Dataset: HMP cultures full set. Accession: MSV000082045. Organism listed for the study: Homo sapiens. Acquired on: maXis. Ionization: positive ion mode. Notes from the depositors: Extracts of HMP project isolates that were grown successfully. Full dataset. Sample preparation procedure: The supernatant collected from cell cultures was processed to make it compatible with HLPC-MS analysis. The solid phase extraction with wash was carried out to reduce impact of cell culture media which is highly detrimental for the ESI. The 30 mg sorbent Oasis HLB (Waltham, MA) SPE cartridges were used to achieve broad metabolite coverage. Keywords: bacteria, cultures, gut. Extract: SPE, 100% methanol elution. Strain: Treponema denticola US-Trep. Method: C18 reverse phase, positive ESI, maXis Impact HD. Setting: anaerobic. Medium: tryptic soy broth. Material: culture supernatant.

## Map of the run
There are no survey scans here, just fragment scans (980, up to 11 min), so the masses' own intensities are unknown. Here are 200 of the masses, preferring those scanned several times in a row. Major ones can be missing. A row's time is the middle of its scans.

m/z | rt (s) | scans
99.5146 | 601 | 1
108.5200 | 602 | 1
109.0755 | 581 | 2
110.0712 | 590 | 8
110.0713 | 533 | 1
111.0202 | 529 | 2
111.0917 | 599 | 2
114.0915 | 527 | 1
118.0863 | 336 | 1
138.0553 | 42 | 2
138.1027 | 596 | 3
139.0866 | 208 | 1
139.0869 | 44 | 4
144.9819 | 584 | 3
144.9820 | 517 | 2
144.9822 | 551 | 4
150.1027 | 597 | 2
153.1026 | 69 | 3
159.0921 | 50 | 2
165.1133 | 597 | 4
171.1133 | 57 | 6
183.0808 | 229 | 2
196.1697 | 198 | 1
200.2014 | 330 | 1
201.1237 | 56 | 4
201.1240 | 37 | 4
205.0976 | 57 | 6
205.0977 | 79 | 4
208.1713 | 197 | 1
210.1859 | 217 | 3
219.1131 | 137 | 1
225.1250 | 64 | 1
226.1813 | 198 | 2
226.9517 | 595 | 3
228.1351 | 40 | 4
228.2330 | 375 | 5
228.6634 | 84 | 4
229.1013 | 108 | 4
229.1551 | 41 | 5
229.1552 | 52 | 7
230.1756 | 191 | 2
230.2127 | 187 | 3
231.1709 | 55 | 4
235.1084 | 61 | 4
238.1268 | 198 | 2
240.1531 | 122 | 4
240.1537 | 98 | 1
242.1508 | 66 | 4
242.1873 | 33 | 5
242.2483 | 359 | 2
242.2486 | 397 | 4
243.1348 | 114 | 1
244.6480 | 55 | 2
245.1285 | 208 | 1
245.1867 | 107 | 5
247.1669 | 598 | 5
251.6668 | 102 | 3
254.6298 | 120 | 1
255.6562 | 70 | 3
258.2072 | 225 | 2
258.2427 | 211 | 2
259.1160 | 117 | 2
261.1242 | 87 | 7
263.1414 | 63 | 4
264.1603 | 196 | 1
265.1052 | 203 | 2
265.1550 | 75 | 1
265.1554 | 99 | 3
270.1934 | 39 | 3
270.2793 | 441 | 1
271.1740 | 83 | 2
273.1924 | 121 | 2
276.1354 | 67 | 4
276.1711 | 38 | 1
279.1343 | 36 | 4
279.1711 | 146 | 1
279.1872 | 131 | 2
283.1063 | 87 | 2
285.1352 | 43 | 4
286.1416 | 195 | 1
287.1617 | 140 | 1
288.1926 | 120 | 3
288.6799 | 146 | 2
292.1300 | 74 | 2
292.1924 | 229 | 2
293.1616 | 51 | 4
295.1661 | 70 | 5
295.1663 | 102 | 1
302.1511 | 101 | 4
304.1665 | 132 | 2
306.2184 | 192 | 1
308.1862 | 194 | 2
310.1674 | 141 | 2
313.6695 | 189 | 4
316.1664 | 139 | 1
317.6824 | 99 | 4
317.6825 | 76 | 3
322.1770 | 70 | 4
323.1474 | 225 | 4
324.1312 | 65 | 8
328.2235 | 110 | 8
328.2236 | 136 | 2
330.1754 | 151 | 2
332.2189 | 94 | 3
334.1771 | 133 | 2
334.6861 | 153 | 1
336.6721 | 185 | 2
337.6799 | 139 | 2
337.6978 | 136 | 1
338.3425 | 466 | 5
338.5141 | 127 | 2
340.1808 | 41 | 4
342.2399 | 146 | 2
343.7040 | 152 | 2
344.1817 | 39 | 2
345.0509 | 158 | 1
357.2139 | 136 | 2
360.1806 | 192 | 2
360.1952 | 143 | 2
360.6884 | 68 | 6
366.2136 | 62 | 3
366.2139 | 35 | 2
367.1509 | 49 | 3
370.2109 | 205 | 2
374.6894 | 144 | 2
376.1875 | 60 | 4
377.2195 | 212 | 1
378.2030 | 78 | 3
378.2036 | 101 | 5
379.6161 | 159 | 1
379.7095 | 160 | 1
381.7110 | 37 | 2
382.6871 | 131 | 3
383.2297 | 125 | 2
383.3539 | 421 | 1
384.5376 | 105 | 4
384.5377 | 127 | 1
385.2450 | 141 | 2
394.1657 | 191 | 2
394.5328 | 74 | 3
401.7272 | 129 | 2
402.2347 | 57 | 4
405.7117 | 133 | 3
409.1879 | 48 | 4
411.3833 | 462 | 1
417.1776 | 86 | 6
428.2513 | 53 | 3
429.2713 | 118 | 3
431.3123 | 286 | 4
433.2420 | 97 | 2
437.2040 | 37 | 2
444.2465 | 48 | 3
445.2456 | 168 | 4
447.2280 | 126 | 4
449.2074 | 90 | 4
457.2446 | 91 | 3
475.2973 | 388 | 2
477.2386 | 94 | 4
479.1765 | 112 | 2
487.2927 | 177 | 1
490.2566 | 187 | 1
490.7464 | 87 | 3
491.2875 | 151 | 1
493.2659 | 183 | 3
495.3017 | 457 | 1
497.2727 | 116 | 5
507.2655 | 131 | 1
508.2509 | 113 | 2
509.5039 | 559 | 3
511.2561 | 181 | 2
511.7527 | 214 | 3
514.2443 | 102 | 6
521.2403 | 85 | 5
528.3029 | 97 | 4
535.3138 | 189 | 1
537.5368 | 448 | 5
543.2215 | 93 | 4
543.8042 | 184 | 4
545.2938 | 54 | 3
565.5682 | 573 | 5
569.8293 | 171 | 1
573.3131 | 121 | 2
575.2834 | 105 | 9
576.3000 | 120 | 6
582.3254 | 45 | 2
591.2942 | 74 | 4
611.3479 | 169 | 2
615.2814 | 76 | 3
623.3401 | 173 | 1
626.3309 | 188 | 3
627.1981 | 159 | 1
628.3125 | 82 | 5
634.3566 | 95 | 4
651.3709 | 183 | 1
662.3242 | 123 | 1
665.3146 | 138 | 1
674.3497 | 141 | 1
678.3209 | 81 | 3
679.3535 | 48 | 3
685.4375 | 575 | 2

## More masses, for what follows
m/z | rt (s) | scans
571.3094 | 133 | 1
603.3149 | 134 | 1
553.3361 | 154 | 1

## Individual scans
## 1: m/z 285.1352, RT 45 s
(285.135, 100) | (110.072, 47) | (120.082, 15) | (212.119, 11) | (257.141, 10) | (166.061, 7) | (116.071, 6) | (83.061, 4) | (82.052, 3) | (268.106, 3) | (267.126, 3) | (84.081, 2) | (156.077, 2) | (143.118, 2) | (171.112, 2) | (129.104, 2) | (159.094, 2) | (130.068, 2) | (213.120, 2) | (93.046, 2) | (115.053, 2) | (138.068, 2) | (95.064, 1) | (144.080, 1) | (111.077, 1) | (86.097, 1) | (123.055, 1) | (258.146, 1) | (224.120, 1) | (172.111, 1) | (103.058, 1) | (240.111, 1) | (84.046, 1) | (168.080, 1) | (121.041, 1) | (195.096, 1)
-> [M+H]+ of C15H16N4O2; a weak lead is CYCLO(-HIS-PHE), O=C1NC(Cc2cnc[nH]2)C(=O)NC1Cc1ccccc1 or something close to it. Confidence 0.69. Class: Carboxylic acids and derivatives.
Peaks: 83.061 C4H7N2+; 84.081 C5H10N+; 110.072 C5H8N3+; 116.071 C5H10NO2+; 156.077 C6H10N3O2+; 166.061 C7H8N3O2+; 212.119 C13H14N3+ (C2H3NO2 lost); 257.141 C14H17N4O+ (CO lost); 267.126 C15H15N4O+ (H2O lost); 285.135 precursor

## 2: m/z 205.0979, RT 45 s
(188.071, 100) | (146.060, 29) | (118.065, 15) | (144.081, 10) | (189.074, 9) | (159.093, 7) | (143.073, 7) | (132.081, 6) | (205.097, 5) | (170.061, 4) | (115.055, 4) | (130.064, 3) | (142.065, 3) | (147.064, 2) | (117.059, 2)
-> C11H12N2O2, seen as [M+H]+. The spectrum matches Tryptophan, NC(Cc1c[nH]c2ccccc12)C(=O)O (MSI level 2). Alternative with the same formula: O=C(O)CNCc1c[nH]c2ccccc12. Class: Indoles and derivatives.
Peaks: 115.055 C9H7+ (C2H6N2O2 lost); 118.065 C8H8N+ (C3H5NO2 lost); 130.064 C9H8N+ (C2H5NO2 lost); 132.081 C9H10N+ (C2H3NO2 lost); 142.065 C10H8N+ (CH5NO2 lost); 144.081 C10H10N+ (CH3NO2 lost); 146.060 C9H8NO+ (C2H5NO lost); 159.093 C10H11N2+ (CH2O2 lost); 170.061 C11H8NO+ (H2O + NH3 lost); 188.071 C11H10NO2+ (NH3 lost); 205.097 precursor

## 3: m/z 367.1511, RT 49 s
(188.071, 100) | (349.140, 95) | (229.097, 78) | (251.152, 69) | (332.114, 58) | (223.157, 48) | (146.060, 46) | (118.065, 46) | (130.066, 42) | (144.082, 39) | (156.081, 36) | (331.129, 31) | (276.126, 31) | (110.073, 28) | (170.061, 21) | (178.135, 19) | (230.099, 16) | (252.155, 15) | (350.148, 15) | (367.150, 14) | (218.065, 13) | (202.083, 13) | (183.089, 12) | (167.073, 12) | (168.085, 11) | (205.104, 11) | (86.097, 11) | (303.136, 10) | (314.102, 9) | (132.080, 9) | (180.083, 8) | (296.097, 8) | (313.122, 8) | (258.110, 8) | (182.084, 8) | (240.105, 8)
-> [M+H]+ of C17H22N2O7; probably 1-beta-D-Glucopyranosyl-L-tryptophan, NC(Cc1cn(C2OC(CO)C(O)C(O)C2O)c2ccccc12)C(=O)O or a near isomer. Confidence 0.81.
Peaks: 86.097 C5H12N+; 118.065 C8H8N+; 130.066 C9H8N+; 132.080 C9H10N+; 144.082 C10H10N+; 146.060 C9H8NO+; 156.081 C11H10N+; 167.073 C12H9N+•; 170.061 C11H8NO+; 178.135 C12H18O+•; 183.089 C9H13NO3+•; 188.071 C11H10NO2+; 218.065 C8H12NO6+; 223.157 C13H21NO2+•; 229.097 C13H13N2O2+; 251.152 C14H21NO3+•; 276.126 C15H18NO4+ (C2H5NO3 lost); 303.136 C16H19N2O4+ (CH2O2 + H2O lost); 314.102 C17H16NO5+ (2 H2O + NH3 lost); 331.129 C17H19N2O5+ (2 H2O lost); 332.114 C17H18NO6+ (H2O + NH3 lost); 349.140 C17H21N2O6+ (H2O lost); 350.148 C17H22N2O6+•; 367.150 precursor

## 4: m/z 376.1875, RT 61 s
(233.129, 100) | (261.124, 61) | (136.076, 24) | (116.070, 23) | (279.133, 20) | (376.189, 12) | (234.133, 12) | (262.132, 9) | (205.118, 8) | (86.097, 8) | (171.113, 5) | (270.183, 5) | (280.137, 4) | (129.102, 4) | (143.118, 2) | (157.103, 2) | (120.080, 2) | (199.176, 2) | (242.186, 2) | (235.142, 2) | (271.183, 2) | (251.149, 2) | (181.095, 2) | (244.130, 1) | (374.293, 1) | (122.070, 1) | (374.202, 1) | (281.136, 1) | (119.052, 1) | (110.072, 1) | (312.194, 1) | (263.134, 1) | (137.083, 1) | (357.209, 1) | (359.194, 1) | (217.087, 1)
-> [M+H]+ of C19H25N3O5; probably Pro-Tyr-Pro, O=C(NC(Cc1ccc(O)cc1)C(=O)N1CCCC1C(=O)O)C1CCCN1 or a near isomer. Confidence 0.73.
Peaks: 86.097 C5H12N+; 116.070 C5H10NO2+; 136.076 C8H10NO+; 171.113 C8H15N2O2+; 205.118 C8H17N2O4+; 233.129 C13H17N2O2+; 261.124 C14H17N2O3+; 279.133 C14H19N2O4+ (C5H7NO lost); 376.189 precursor

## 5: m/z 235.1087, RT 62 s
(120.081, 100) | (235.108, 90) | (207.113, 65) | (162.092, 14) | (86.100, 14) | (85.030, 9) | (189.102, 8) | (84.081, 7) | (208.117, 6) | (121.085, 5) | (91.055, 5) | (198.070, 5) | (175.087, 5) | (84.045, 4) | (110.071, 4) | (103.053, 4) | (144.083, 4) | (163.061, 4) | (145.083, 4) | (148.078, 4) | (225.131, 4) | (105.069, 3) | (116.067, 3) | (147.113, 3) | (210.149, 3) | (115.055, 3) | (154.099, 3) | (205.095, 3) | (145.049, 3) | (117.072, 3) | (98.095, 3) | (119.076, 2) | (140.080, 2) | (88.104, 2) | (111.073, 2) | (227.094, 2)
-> [M+H]+ of C12H14N2O3; probably CYCLO(-PHE-SER), O=C1NC(Cc2ccccc2)C(=O)NC1CO or a near isomer. Confidence 0.71. Class: Carboxylic acids and derivatives.
Peaks: 84.045 C4H6NO+; 84.081 C5H10N+; 85.030 C4H5O2+; 91.055 C7H7+; 162.092 C10H12NO+ (C2H3NO2 lost); 175.087 C10H11N2O+ (C2H4O2 lost); 189.102 C11H13N2O+ (CH2O2 lost); 207.113 C11H15N2O2+ (CO lost); 235.108 precursor

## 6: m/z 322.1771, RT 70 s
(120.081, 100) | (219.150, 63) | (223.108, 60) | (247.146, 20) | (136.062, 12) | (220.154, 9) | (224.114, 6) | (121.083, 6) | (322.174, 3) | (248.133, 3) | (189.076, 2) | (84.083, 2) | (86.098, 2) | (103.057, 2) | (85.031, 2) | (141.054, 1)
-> [M+H]+ of C16H23N3O4; probably Val-Phe-Gly, CC(C)C(N)C(=O)NC(Cc1ccccc1)C(=O)NCC(=O)O or a near isomer. Confidence 0.79. Class: Polypeptides.
Peaks: 219.150 C13H19N2O+; 223.108 C11H15N2O3+ (C5H9NO lost); 247.146 C14H19N2O2+ (C2H5NO2 lost); 322.174 precursor

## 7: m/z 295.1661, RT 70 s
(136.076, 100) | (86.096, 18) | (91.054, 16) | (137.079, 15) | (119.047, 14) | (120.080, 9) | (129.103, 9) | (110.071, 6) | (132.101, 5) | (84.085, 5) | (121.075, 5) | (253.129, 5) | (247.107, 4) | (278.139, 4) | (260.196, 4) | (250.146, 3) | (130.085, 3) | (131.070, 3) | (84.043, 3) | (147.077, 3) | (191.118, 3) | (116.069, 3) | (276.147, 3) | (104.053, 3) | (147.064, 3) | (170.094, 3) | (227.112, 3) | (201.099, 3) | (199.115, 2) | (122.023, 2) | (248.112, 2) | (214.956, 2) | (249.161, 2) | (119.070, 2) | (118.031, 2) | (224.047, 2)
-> [M+H]+ of C15H22N2O4. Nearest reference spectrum H-Tyr-Leu-OH, CC(C)CC(NC(=O)C(N)Cc1ccc(O)cc1)C(=O)O; the fit is partial, so an isomer is as likely. The spectrum does not separate it from H-Tyr-Ile-OH (CCC(C)C(NC(=O)C(N)Cc1ccc(O)cc1)C(=O)O). Class: Carboxylic acids and derivatives.
Peaks: 86.096 C5H12N+; 91.054 C7H7+; 129.103 C6H13N2O+; 136.076 C8H10NO+; 249.161 C14H21N2O2+ (CH2O2 lost); 250.146 C14H20NO3+ (CH3NO lost); 278.139 C15H20NO4+ (NH3 lost)

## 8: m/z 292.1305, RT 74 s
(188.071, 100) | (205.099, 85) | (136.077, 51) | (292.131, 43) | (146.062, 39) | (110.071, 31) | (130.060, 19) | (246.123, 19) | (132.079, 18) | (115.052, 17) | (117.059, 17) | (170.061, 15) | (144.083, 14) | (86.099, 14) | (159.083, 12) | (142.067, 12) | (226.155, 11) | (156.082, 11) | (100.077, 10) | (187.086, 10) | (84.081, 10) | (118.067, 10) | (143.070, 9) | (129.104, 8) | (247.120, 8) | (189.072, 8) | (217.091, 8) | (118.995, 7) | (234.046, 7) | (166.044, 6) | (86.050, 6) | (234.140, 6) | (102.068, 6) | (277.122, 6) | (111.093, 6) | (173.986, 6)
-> [M+H]+ of C14H17N3O4; probably NC(CO)C(=O)NC(Cc1c[nH]c2ccccc12)C(=O)O or a near isomer. Confidence 0.70. Class: Carboxylic acids and derivatives.
Peaks: 84.081 C5H10N+; 100.077 C5H10NO+; 110.071 C5H8N3+; 111.093 C6H11N2+; 115.052 C4H7N2O2+; 136.077 C8H10NO+; 142.067 C10H8N+; 143.070 C7H11O3+; 146.062 C9H8NO+; 156.082 C11H10N+; 170.061 C11H8NO+; 187.086 C11H11N2O+; 188.071 C11H10NO2+; 205.099 C11H13N2O2+ (C3H5NO2 lost); 246.123 C13H16N3O2+ (CH2O2 lost); 292.131 precursor

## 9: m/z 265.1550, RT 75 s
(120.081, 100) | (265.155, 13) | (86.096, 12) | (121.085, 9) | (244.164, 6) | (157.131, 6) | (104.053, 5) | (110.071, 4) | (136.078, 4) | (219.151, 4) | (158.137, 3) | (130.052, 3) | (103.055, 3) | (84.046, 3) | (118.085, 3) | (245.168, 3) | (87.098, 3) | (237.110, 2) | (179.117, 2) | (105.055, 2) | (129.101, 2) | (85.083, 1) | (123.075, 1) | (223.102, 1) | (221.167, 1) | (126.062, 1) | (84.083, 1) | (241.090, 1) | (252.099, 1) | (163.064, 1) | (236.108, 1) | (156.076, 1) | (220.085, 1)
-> [M+H]+ of C14H20N2O3: Phenylalanylvaline, CC(C)C(NC(=O)C(N)Cc1ccccc1)C(=O)O, or an isomer much like it. Confidence 0.91. Class: Carboxylic acids and derivatives.
Peaks: 86.096 C5H12N+; 265.155 precursor

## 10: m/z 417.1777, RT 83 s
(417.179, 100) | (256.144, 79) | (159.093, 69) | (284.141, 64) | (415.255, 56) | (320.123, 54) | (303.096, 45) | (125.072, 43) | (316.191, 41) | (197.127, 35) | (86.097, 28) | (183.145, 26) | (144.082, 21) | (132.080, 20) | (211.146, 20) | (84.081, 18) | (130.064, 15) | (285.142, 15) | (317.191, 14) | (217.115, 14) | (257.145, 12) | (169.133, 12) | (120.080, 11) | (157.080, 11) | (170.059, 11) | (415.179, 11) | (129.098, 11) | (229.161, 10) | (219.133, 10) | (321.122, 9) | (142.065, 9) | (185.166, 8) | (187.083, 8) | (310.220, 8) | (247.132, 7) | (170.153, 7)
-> [M+H]+ of C20H24N4O6; probably O=C(O)CC(NC(=O)C(Cc1c[nH]c2ccccc12)NC(=O)C1CCCN1)C(=O)O or a near isomer. Confidence 0.77.
Peaks: 84.081 C5H10N+; 86.097 C5H12N+; 125.072 C6H9N2O+; 142.065 C10H8N+; 144.082 C10H10N+; 159.093 C10H11N2+; 169.133 C9H17N2O+; 187.083 C6H11N4O3+; 211.146 C11H19N2O2+; 219.133 C9H19N2O4+; 256.144 C15H18N3O+; 284.141 C16H18N3O2+; 303.096 C15H15N2O5+; 316.191 C17H24N4O2+•; 320.123 C15H18N3O5+ (C5H7NO lost); 417.179 precursor

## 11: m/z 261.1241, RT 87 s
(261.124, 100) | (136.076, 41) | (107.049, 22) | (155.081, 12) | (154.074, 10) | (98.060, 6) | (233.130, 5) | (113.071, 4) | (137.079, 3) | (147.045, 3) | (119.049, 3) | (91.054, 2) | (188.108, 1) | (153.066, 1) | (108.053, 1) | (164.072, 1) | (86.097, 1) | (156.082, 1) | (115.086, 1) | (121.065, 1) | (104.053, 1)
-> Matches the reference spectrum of cyclo(tyrosyl-prolyl). Formula C14H16N2O3, ion [M+H]+, structure O=C1C(Cc2ccc(O)cc2)N=C(O)C2CCCN12. Class: Organic acids and derivatives > Carboxylic acids and derivatives.
Peaks: 91.054 C7H7+ benzyl/tropylium; 98.060 C5H8NO+; 107.049 C7H7O+ hydroxybenzyl; 113.071 C5H9N2O+; 119.049 C8H7O+; 136.076 C8H10NO+ tyrosine immonium; 147.045 C9H7O2+; 153.066 C7H9N2O2+ (piece *C1N=C(O)C2CCCN2C1=O); 154.074 C7H10N2O2+•; 155.081 C7H11N2O2+ (piece *C1N=C(O)C2CCCN2C1=O); 188.108 C12H14NO+ (C2H3NO2 lost); 233.130 C13H17N2O2+ (CO lost); 261.124 precursor

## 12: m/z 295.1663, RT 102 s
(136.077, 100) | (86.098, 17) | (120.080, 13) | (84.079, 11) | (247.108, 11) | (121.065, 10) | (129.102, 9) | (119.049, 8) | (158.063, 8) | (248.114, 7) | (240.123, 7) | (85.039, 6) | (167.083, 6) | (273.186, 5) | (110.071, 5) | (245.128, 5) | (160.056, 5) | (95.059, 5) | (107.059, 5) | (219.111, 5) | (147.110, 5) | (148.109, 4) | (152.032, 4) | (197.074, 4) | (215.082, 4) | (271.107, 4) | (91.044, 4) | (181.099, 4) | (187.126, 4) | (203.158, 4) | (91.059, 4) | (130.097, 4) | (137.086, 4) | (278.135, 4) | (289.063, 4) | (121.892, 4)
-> [M+H]+ of C15H22N2O4; a weak lead is H-Tyr-Ile-OH, CCC(C)C(NC(=O)C(N)Cc1ccc(O)cc1)C(=O)O or something close to it. Confidence 0.62. Class: Carboxylic acids and derivatives.
Candidates for C15H22N2O4 [M+H]+, with the chance of each: H-Tyr-Ile-OH, CCC(C)C(NC(=O)C(N)Cc1ccc(O)cc1)C(=O)O (0.06); H-Tyr-Leu-OH, CC(C)CC(NC(=O)C(N)Cc1ccc(O)cc1)C(=O)O (0.05); other (0.89)
Peaks: 85.039 C3H5N2O+; 119.049 C8H7O+; 121.065 C8H9O+; 129.102 C6H13N2O+; 136.077 C8H10NO+; 167.083 C8H11N2O2+; 181.099 C9H13N2O2+; 215.082 C12H11N2O2+; 240.123 C12H18NO4+ (C3H5N lost); 245.128 C14H17N2O2+; 247.108 C13H15N2O3+

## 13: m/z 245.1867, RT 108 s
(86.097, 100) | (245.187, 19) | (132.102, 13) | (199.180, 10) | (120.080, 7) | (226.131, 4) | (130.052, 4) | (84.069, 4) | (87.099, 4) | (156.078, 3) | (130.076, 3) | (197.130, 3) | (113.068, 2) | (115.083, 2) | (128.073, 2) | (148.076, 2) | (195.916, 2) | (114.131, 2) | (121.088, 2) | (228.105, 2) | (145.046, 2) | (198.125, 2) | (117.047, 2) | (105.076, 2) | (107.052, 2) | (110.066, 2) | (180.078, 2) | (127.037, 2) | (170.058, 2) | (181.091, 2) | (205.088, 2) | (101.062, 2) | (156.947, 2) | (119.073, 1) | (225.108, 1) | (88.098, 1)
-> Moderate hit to Leucylleucine, CC(C)CC(N)C(=O)NC(CC(C)C)C(=O)O; C12H24N2O3 as [M+H]+. The formula is firmer than the structure. Ambiguous: H-Leu-Ile-OH (CCC(C)C(NC(=O)C(N)CC(C)C)C(=O)O) fits too. (Organic acids and derivatives > Carboxylic acids and derivatives).
Peaks: 86.097 C5H12N+; 132.102 C6H14NO2+; 199.180 C11H23N2O+ (CH2O2 lost); 245.187 precursor

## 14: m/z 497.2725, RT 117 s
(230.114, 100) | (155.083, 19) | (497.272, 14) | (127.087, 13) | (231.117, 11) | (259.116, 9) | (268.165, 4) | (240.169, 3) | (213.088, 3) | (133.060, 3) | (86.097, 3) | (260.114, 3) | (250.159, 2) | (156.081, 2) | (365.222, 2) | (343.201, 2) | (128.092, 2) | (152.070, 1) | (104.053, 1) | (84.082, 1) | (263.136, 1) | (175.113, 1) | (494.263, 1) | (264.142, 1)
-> [M+H]+ of C22H36N6O7; a weak lead is CCC(C)C(NC(=O)C1CCCN1C(=O)CN)C(=O)N1CCCC1C(=O)NC(CC(N)=O)C(=O)O or something close to it. Confidence 0.52. Class: Polypeptides.
Peaks: 127.087 C6H11N2O+; 155.083 C7H11N2O2+; 230.114 C9H16N3O4+; 497.272 precursor

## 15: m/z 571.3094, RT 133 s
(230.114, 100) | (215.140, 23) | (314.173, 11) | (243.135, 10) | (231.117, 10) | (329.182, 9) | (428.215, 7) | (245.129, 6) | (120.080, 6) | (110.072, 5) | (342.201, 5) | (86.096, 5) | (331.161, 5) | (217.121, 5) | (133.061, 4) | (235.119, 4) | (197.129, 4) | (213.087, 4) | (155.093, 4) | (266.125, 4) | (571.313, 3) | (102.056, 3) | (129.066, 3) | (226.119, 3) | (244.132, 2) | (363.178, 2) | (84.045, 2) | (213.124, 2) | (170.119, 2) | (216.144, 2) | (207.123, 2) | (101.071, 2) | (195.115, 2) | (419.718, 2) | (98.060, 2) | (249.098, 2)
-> [M+H]+ of C25H42N6O9; a weak lead is CCC(C)C(NC(=O)C(N)CCC(=O)O)C(=O)NC(C(=O)N1CCCC1C(=O)NC(CC(N)=O)C(=O)O)C(C)C or something close to it. Confidence 0.51.
Candidates for C25H42N6O9 [M+H]+, with the chance of each: CCC(C)C(NC(=O)C(N)CCC(=O)O)C(=O)NC(C(=O)N1CCCC1C(=O)NC(CC(N)=O)C(=O)O)C(C)C (0.13); other (0.87)
Peaks: 86.096 C5H12N+; 110.072 C5H8N3+; 133.061 C4H9N2O3+; 215.140 C10H19N2O3+; 230.114 C9H16N3O4+; 245.129 C14H17N2O2+; 314.173 C14H24N3O5+; 331.161 C13H23N4O6+; 428.215 C18H30N5O7+; 571.313 precursor

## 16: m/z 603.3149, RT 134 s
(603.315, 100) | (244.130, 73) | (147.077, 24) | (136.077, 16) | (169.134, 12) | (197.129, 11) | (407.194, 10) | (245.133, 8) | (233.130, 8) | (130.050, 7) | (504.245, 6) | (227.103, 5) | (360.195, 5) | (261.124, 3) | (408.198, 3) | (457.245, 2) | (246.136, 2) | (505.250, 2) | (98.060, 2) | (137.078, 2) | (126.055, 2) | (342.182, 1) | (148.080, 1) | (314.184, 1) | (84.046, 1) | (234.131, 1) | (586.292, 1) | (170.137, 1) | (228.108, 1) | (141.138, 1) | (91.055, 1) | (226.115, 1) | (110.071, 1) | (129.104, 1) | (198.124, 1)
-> [M+H]+ of C29H42N6O8; probably CC(C)C(N)C(=O)N1CCCC1C(=O)NC(Cc1ccc(O)cc1)C(=O)N1CCCC1C(=O)NC(CCC(N)=O)C(=O)O or a near isomer. Confidence 0.77. Class: Polypeptides.
Peaks: 130.050 C5H8NO3+; 136.077 C8H10NO+; 147.077 C5H11N2O3+; 169.134 C9H17N2O+; 197.129 C10H17N2O2+; 233.130 C13H17N2O2+; 244.130 C10H18N3O4+; 261.124 C14H17N2O3+; 407.194 C19H27N4O6+; 504.245 C24H34N5O7+ (C5H9NO lost); 603.315 precursor

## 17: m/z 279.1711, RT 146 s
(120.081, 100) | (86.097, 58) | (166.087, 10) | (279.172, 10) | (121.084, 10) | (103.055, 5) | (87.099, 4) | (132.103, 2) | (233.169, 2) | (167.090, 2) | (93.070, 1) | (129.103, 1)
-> [M+H]+ of C15H22N2O3; a weak lead is H-Phe-Leu-OH, CC(C)CC(NC(=O)C(N)Cc1ccccc1)C(=O)O or something close to it. Confidence 0.55. Class: Carboxylic acids and derivatives.
Peaks: 86.097 C5H12N+; 103.055 C8H7+; 166.087 C9H12NO2+; 279.172 precursor

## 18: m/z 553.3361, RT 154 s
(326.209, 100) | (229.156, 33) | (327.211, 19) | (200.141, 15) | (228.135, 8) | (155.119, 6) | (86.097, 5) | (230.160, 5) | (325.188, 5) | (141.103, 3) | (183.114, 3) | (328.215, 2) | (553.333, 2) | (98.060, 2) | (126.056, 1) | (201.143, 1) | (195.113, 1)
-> [M+H]+ of C26H44N6O7; a weak lead is CCC(C)C(NC(=O)C(N)CC(N)=O)C(=O)N1CCCC1C(=O)N1CCCC1C(=O)NC(CC(C)C)C(=O)O or something close to it. Confidence 0.52. Class: Polypeptides.
Peaks: 86.097 C5H12N+; 155.119 C8H15N2O+; 200.141 C9H18N3O2+; 228.135 C10H18N3O3+; 229.156 C11H21N2O3+; 325.188 C15H25N4O4+; 326.209 C16H28N3O4+; 553.333 precursor

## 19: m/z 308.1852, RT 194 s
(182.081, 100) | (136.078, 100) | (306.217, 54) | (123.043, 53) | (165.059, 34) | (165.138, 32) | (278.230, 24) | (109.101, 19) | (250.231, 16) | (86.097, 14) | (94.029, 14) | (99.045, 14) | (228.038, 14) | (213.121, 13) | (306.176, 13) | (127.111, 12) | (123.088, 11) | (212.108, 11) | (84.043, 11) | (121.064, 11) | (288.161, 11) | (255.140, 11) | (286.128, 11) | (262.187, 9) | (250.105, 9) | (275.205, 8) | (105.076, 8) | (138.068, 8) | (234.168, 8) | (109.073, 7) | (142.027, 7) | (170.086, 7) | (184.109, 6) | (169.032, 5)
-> [M+H]+ of C17H25NO4; probably Tyr-C8:0, CCCCCCCC(=O)NC(Cc1ccc(O)cc1)C(=O)O or a near isomer. Much of the strong signal is not assigned to this ion.

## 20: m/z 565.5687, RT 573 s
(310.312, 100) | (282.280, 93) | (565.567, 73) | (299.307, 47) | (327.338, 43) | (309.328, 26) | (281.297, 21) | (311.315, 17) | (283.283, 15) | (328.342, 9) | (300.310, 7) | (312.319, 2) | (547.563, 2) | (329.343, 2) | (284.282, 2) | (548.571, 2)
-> [M+H]+ of C36H72N2O2; probably N-[2-(hexadecanoylamino)ethyl]octadecanamide, CCCCCCCCCCCCCCCCCC(=O)NCCNC(=O)CCCCCCCCCCCCCCC or a near isomer. Confidence 0.73. Class: Fatty Acyls.
Peaks: 281.297 C18H37N2+; 282.280 C18H36NO+; 299.307 C18H39N2O+; 309.328 C20H41N2+; 310.312 C20H40NO+; 327.338 C20H43N2O+; 565.567 precursor

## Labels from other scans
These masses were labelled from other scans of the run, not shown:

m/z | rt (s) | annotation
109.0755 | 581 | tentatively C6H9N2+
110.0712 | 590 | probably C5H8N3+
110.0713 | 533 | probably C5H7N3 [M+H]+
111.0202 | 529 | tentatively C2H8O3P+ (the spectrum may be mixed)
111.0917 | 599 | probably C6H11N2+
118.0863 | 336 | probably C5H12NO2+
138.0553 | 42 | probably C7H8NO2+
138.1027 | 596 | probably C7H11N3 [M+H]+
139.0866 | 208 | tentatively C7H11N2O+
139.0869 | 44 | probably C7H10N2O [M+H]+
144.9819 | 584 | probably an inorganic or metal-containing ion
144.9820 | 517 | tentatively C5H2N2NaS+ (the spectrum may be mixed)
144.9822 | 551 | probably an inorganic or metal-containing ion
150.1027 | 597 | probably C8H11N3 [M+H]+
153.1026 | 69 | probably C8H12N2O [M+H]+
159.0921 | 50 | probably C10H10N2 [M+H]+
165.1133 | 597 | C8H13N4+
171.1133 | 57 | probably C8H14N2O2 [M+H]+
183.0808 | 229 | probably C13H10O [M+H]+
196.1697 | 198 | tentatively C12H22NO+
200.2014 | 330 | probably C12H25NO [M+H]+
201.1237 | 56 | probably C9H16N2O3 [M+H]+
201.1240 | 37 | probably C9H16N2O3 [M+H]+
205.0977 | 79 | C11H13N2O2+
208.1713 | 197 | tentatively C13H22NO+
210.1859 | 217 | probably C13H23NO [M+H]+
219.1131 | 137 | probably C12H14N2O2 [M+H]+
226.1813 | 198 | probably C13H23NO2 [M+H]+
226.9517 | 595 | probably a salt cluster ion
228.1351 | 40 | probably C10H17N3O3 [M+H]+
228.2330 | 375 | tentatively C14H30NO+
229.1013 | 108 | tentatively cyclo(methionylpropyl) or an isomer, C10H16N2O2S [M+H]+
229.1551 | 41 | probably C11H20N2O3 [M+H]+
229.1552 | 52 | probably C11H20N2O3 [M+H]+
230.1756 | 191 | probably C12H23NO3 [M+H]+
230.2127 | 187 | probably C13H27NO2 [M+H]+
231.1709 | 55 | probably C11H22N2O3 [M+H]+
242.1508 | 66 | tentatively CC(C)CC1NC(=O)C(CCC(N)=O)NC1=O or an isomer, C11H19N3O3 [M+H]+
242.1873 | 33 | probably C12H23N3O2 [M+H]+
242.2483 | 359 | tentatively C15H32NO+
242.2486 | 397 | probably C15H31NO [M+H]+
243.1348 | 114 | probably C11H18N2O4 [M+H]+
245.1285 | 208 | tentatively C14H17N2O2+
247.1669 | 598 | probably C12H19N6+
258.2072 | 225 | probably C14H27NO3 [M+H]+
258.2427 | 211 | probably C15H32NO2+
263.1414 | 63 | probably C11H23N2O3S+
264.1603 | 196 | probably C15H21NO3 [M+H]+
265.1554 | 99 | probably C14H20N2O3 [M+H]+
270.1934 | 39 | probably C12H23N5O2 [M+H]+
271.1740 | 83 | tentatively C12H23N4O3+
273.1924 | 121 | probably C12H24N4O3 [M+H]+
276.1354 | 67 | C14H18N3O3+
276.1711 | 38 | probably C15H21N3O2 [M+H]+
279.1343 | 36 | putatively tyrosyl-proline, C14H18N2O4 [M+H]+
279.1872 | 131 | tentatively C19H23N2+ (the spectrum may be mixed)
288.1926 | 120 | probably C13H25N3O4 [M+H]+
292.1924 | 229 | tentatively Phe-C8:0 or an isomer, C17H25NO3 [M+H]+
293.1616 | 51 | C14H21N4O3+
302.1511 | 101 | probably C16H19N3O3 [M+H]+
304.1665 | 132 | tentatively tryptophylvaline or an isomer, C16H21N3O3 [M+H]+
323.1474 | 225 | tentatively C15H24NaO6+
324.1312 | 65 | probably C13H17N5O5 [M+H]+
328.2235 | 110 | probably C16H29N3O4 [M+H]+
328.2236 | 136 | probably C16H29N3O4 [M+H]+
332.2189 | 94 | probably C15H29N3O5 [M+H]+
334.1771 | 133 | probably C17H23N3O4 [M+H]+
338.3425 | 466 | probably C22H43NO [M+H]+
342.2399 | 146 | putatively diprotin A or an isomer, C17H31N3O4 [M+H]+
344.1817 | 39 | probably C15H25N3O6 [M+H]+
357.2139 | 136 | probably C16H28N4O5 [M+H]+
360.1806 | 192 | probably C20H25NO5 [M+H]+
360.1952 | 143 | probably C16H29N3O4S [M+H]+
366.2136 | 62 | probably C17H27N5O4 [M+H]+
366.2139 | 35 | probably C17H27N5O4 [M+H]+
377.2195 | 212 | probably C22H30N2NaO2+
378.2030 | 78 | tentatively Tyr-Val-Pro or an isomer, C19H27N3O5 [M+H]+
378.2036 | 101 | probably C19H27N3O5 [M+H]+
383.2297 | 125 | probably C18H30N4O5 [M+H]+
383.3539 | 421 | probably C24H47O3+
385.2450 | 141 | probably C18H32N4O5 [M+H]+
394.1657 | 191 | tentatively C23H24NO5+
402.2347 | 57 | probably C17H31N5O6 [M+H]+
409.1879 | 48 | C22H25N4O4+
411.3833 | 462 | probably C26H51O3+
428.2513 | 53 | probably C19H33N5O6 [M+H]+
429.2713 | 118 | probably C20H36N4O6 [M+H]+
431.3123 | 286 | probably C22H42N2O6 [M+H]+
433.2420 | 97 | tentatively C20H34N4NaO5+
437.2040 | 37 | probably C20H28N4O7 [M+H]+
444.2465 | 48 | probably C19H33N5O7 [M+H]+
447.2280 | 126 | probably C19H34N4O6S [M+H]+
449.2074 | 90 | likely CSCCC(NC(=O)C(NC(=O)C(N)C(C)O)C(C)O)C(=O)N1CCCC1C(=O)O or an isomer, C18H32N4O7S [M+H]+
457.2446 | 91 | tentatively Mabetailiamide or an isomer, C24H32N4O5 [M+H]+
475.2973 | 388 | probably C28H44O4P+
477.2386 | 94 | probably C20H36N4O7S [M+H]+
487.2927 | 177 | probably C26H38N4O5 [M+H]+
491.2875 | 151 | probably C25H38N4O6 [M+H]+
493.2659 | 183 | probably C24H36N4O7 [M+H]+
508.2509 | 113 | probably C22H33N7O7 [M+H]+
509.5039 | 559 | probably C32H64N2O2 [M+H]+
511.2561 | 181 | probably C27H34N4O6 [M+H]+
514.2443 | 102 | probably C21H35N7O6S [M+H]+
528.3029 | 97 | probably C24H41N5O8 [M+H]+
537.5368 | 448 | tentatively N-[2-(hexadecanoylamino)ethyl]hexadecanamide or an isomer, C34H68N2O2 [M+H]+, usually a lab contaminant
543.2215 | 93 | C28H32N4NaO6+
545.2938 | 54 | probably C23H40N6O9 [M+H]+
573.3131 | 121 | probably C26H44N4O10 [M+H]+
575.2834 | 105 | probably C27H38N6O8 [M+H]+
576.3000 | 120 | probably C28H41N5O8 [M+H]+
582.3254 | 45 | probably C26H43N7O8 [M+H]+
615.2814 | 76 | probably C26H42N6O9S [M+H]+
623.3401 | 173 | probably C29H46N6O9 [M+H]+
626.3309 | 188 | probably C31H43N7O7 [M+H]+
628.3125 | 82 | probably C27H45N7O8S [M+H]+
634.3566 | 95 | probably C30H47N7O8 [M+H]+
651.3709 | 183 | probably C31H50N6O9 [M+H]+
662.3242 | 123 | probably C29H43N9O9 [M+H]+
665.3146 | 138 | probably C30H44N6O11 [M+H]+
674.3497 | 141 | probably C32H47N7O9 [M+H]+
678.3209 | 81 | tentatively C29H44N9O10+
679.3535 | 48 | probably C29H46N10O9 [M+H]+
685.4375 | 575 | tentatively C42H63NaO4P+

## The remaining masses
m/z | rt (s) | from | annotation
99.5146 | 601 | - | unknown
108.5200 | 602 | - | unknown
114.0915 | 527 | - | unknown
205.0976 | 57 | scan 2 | putatively Tryptophan or an isomer, C11H12N2O2 [M+H]+
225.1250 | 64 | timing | probably [M+H-NH3]+ of the molecule that gives 242.1508 (tentatively CC(C)CC1NC(=O)C(CCC(N)=O)NC1=O or an isomer)
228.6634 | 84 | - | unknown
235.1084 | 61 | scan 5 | likely CYCLO(-PHE-SER) or an isomer, C12H14N2O3 [M+H]+
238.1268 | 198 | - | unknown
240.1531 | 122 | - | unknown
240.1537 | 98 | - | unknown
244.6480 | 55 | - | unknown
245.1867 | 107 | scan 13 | tentatively Leucylleucine or an isomer, C12H24N2O3 [M+H]+
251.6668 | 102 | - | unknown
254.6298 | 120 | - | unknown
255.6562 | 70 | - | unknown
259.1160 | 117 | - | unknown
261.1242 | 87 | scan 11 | putatively cyclo(tyrosyl-prolyl), C14H16N2O3 [M+H]+
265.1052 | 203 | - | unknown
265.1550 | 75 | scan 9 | Phenylalanylvaline or an isomer, C14H20N2O3 [M+H]+
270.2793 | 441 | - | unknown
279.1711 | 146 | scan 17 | tentatively H-Phe-Leu-OH or an isomer, C15H22N2O3 [M+H]+
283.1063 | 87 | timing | probably [M+Na]+ of the molecule that gives 261.1242 (putatively cyclo(tyrosyl-prolyl))
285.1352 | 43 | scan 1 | tentatively CYCLO(-HIS-PHE) or an isomer, C15H16N4O2 [M+H]+
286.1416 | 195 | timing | probably [M+Na]+ of the molecule that gives 264.1603 (C15H21NO3)
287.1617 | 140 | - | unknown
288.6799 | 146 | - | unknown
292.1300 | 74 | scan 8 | likely NC(CO)C(=O)NC(Cc1c[nH]c2ccccc12)C(=O)O or an isomer, C14H17N3O4 [M+H]+
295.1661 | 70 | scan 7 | tentatively H-Tyr-Leu-OH or an isomer, C15H22N2O4 [M+H]+
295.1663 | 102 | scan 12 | tentatively H-Tyr-Ile-OH or an isomer, C15H22N2O4 [M+H]+
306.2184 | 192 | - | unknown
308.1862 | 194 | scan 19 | likely Tyr-C8:0 or an isomer, C17H25NO4 [M+H]+ (the spectrum may be mixed)
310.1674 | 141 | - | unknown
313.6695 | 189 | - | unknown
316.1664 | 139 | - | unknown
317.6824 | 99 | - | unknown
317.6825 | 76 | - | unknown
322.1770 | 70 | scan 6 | likely Val-Phe-Gly or an isomer, C16H23N3O4 [M+H]+
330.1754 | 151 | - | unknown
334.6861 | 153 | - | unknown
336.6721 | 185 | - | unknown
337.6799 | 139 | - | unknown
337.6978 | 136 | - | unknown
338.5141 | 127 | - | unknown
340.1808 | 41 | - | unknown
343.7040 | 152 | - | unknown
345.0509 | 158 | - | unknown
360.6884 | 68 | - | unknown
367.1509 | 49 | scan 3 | likely 1-beta-D-Glucopyranosyl-L-tryptophan or an isomer, C17H22N2O7 [M+H]+
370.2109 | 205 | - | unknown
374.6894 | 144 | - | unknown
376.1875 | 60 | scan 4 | likely Pro-Tyr-Pro or an isomer, C19H25N3O5 [M+H]+
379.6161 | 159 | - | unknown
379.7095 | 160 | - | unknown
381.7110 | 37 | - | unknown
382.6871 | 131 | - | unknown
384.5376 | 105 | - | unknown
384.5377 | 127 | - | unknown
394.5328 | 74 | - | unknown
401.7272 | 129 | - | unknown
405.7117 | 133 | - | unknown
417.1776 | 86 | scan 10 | likely O=C(O)CC(NC(=O)C(Cc1c[nH]c2ccccc12)NC(=O)C1CCCN1)C(=O)O or an isomer, C20H24N4O6 [M+H]+
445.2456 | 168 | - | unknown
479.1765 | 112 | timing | probably [2M+Na]+ of the molecule that gives 229.1013 (tentatively cyclo(methionylpropyl) or an isomer)
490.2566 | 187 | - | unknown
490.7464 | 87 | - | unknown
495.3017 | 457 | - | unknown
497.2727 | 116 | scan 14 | tentatively CCC(C)C(NC(=O)C1CCCN1C(=O)CN)C(=O)N1CCCC1C(=O)NC(CC(N)=O)C(=O)O or an isomer, C22H36N6O7 [M+H]+
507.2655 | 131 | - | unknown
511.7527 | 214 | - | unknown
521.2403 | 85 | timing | probably [2M+H]+ of the molecule that gives 261.1242 (putatively cyclo(tyrosyl-prolyl))
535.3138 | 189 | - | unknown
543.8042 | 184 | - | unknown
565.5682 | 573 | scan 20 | likely N-[2-(hexadecanoylamino)ethyl]octadecanamide or an isomer, C36H72N2O2 [M+H]+, usually a lab contaminant
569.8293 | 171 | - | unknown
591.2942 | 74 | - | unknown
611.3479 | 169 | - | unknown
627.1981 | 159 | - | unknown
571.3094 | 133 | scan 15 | tentatively CCC(C)C(NC(=O)C(N)CCC(=O)O)C(=O)NC(C(=O)N1CCCC1C(=O)NC(CC(N)=O)C(=O)O)C(C)C or an isomer, C25H42N6O9 [M+H]+
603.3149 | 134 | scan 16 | likely CC(C)C(N)C(=O)N1CCCC1C(=O)NC(Cc1ccc(O)cc1)C(=O)N1CCCC1C(=O)NC(CCC(N)=O)C(=O)O or an isomer, C29H42N6O8 [M+H]+
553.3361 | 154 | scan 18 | tentatively CCC(C)C(NC(=O)C(N)CC(N)=O)C(=O)N1CCCC1C(=O)N1CCCC1C(=O)NC(CC(C)C)C(=O)O or an isomer, C26H44N6O7 [M+H]+

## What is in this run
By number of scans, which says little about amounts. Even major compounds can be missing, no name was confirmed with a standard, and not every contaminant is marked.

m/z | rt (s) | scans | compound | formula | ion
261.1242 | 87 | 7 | putatively cyclo(tyrosyl-prolyl) | C14H16N2O3 | [M+H]+
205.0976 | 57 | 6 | putatively Tryptophan or an isomer | C11H12N2O2 | [M+H]+
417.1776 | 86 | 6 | likely O=C(O)CC(NC(=O)C(Cc1c[nH]c2ccccc12)NC(=O)C1CCCN1)C(=O)O or an isomer | C20H24N4O6 | [M+H]+
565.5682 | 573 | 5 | likely N-[2-(hexadecanoylamino)ethyl]octadecanamide or an isomer, usually a lab contaminant | C36H72N2O2 | [M+H]+
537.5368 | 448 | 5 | tentatively N-[2-(hexadecanoylamino)ethyl]hexadecanamide or an isomer, usually a lab contaminant | C34H68N2O2 | [M+H]+
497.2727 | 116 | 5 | tentatively CCC(C)C(NC(=O)C1CCCN1C(=O)CN)C(=O)N1CCCC1C(=O)NC(CC(N)=O)C(=O)O or an isomer | C22H36N6O7 | [M+H]+
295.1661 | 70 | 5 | tentatively H-Tyr-Leu-OH or an isomer | C15H22N2O4 | [M+H]+
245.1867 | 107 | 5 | tentatively Leucylleucine or an isomer | C12H24N2O3 | [M+H]+
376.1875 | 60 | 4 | likely Pro-Tyr-Pro or an isomer | C19H25N3O5 | [M+H]+
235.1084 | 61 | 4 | likely CYCLO(-PHE-SER) or an isomer | C12H14N2O3 | [M+H]+
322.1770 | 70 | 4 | likely Val-Phe-Gly or an isomer | C16H23N3O4 | [M+H]+
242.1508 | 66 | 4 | tentatively CC(C)CC1NC(=O)C(CCC(N)=O)NC1=O or an isomer | C11H19N3O3 | [M+H]+
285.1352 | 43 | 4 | tentatively CYCLO(-HIS-PHE) or an isomer | C15H16N4O2 | [M+H]+
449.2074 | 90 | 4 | likely CSCCC(NC(=O)C(NC(=O)C(N)C(C)O)C(C)O)C(=O)N1CCCC1C(=O)O or an isomer | C18H32N4O7S | [M+H]+
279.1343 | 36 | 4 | putatively tyrosyl-proline | C14H18N2O4 | [M+H]+
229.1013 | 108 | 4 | tentatively cyclo(methionylpropyl) or an isomer | C10H16N2O2S | [M+H]+
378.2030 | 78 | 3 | tentatively Tyr-Val-Pro or an isomer | C19H27N3O5 | [M+H]+
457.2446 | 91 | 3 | tentatively Mabetailiamide or an isomer | C24H32N4O5 | [M+H]+
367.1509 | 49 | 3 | likely 1-beta-D-Glucopyranosyl-L-tryptophan or an isomer | C17H22N2O7 | [M+H]+
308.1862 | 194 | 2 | likely Tyr-C8:0 or an isomer (the spectrum may be mixed) | C17H25NO4 | [M+H]+
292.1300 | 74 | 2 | likely NC(CO)C(=O)NC(Cc1c[nH]c2ccccc12)C(=O)O or an isomer | C14H17N3O4 | [M+H]+
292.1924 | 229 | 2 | tentatively Phe-C8:0 or an isomer | C17H25NO3 | [M+H]+
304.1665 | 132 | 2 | tentatively tryptophylvaline or an isomer | C16H21N3O3 | [M+H]+
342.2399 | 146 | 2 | putatively diprotin A or an isomer | C17H31N3O4 | [M+H]+
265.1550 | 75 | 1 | Phenylalanylvaline or an isomer | C14H20N2O3 | [M+H]+
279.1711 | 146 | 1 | tentatively H-Phe-Leu-OH or an isomer | C15H22N2O3 | [M+H]+
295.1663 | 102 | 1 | tentatively H-Tyr-Ile-OH or an isomer | C15H22N2O4 | [M+H]+
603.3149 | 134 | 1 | likely CC(C)C(N)C(=O)N1CCCC1C(=O)NC(Cc1ccc(O)cc1)C(=O)N1CCCC1C(=O)NC(CCC(N)=O)C(=O)O or an isomer | C29H42N6O8 | [M+H]+
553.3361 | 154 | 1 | tentatively CCC(C)C(NC(=O)C(N)CC(N)=O)C(=O)N1CCCC1C(=O)N1CCCC1C(=O)NC(CC(C)C)C(=O)O or an isomer | C26H44N6O7 | [M+H]+
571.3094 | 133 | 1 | tentatively CCC(C)C(NC(=O)C(N)CCC(=O)O)C(=O)NC(C(=O)N1CCCC1C(=O)NC(CC(N)=O)C(=O)O)C(C)C or an isomer | C25H42N6O9 | [M+H]+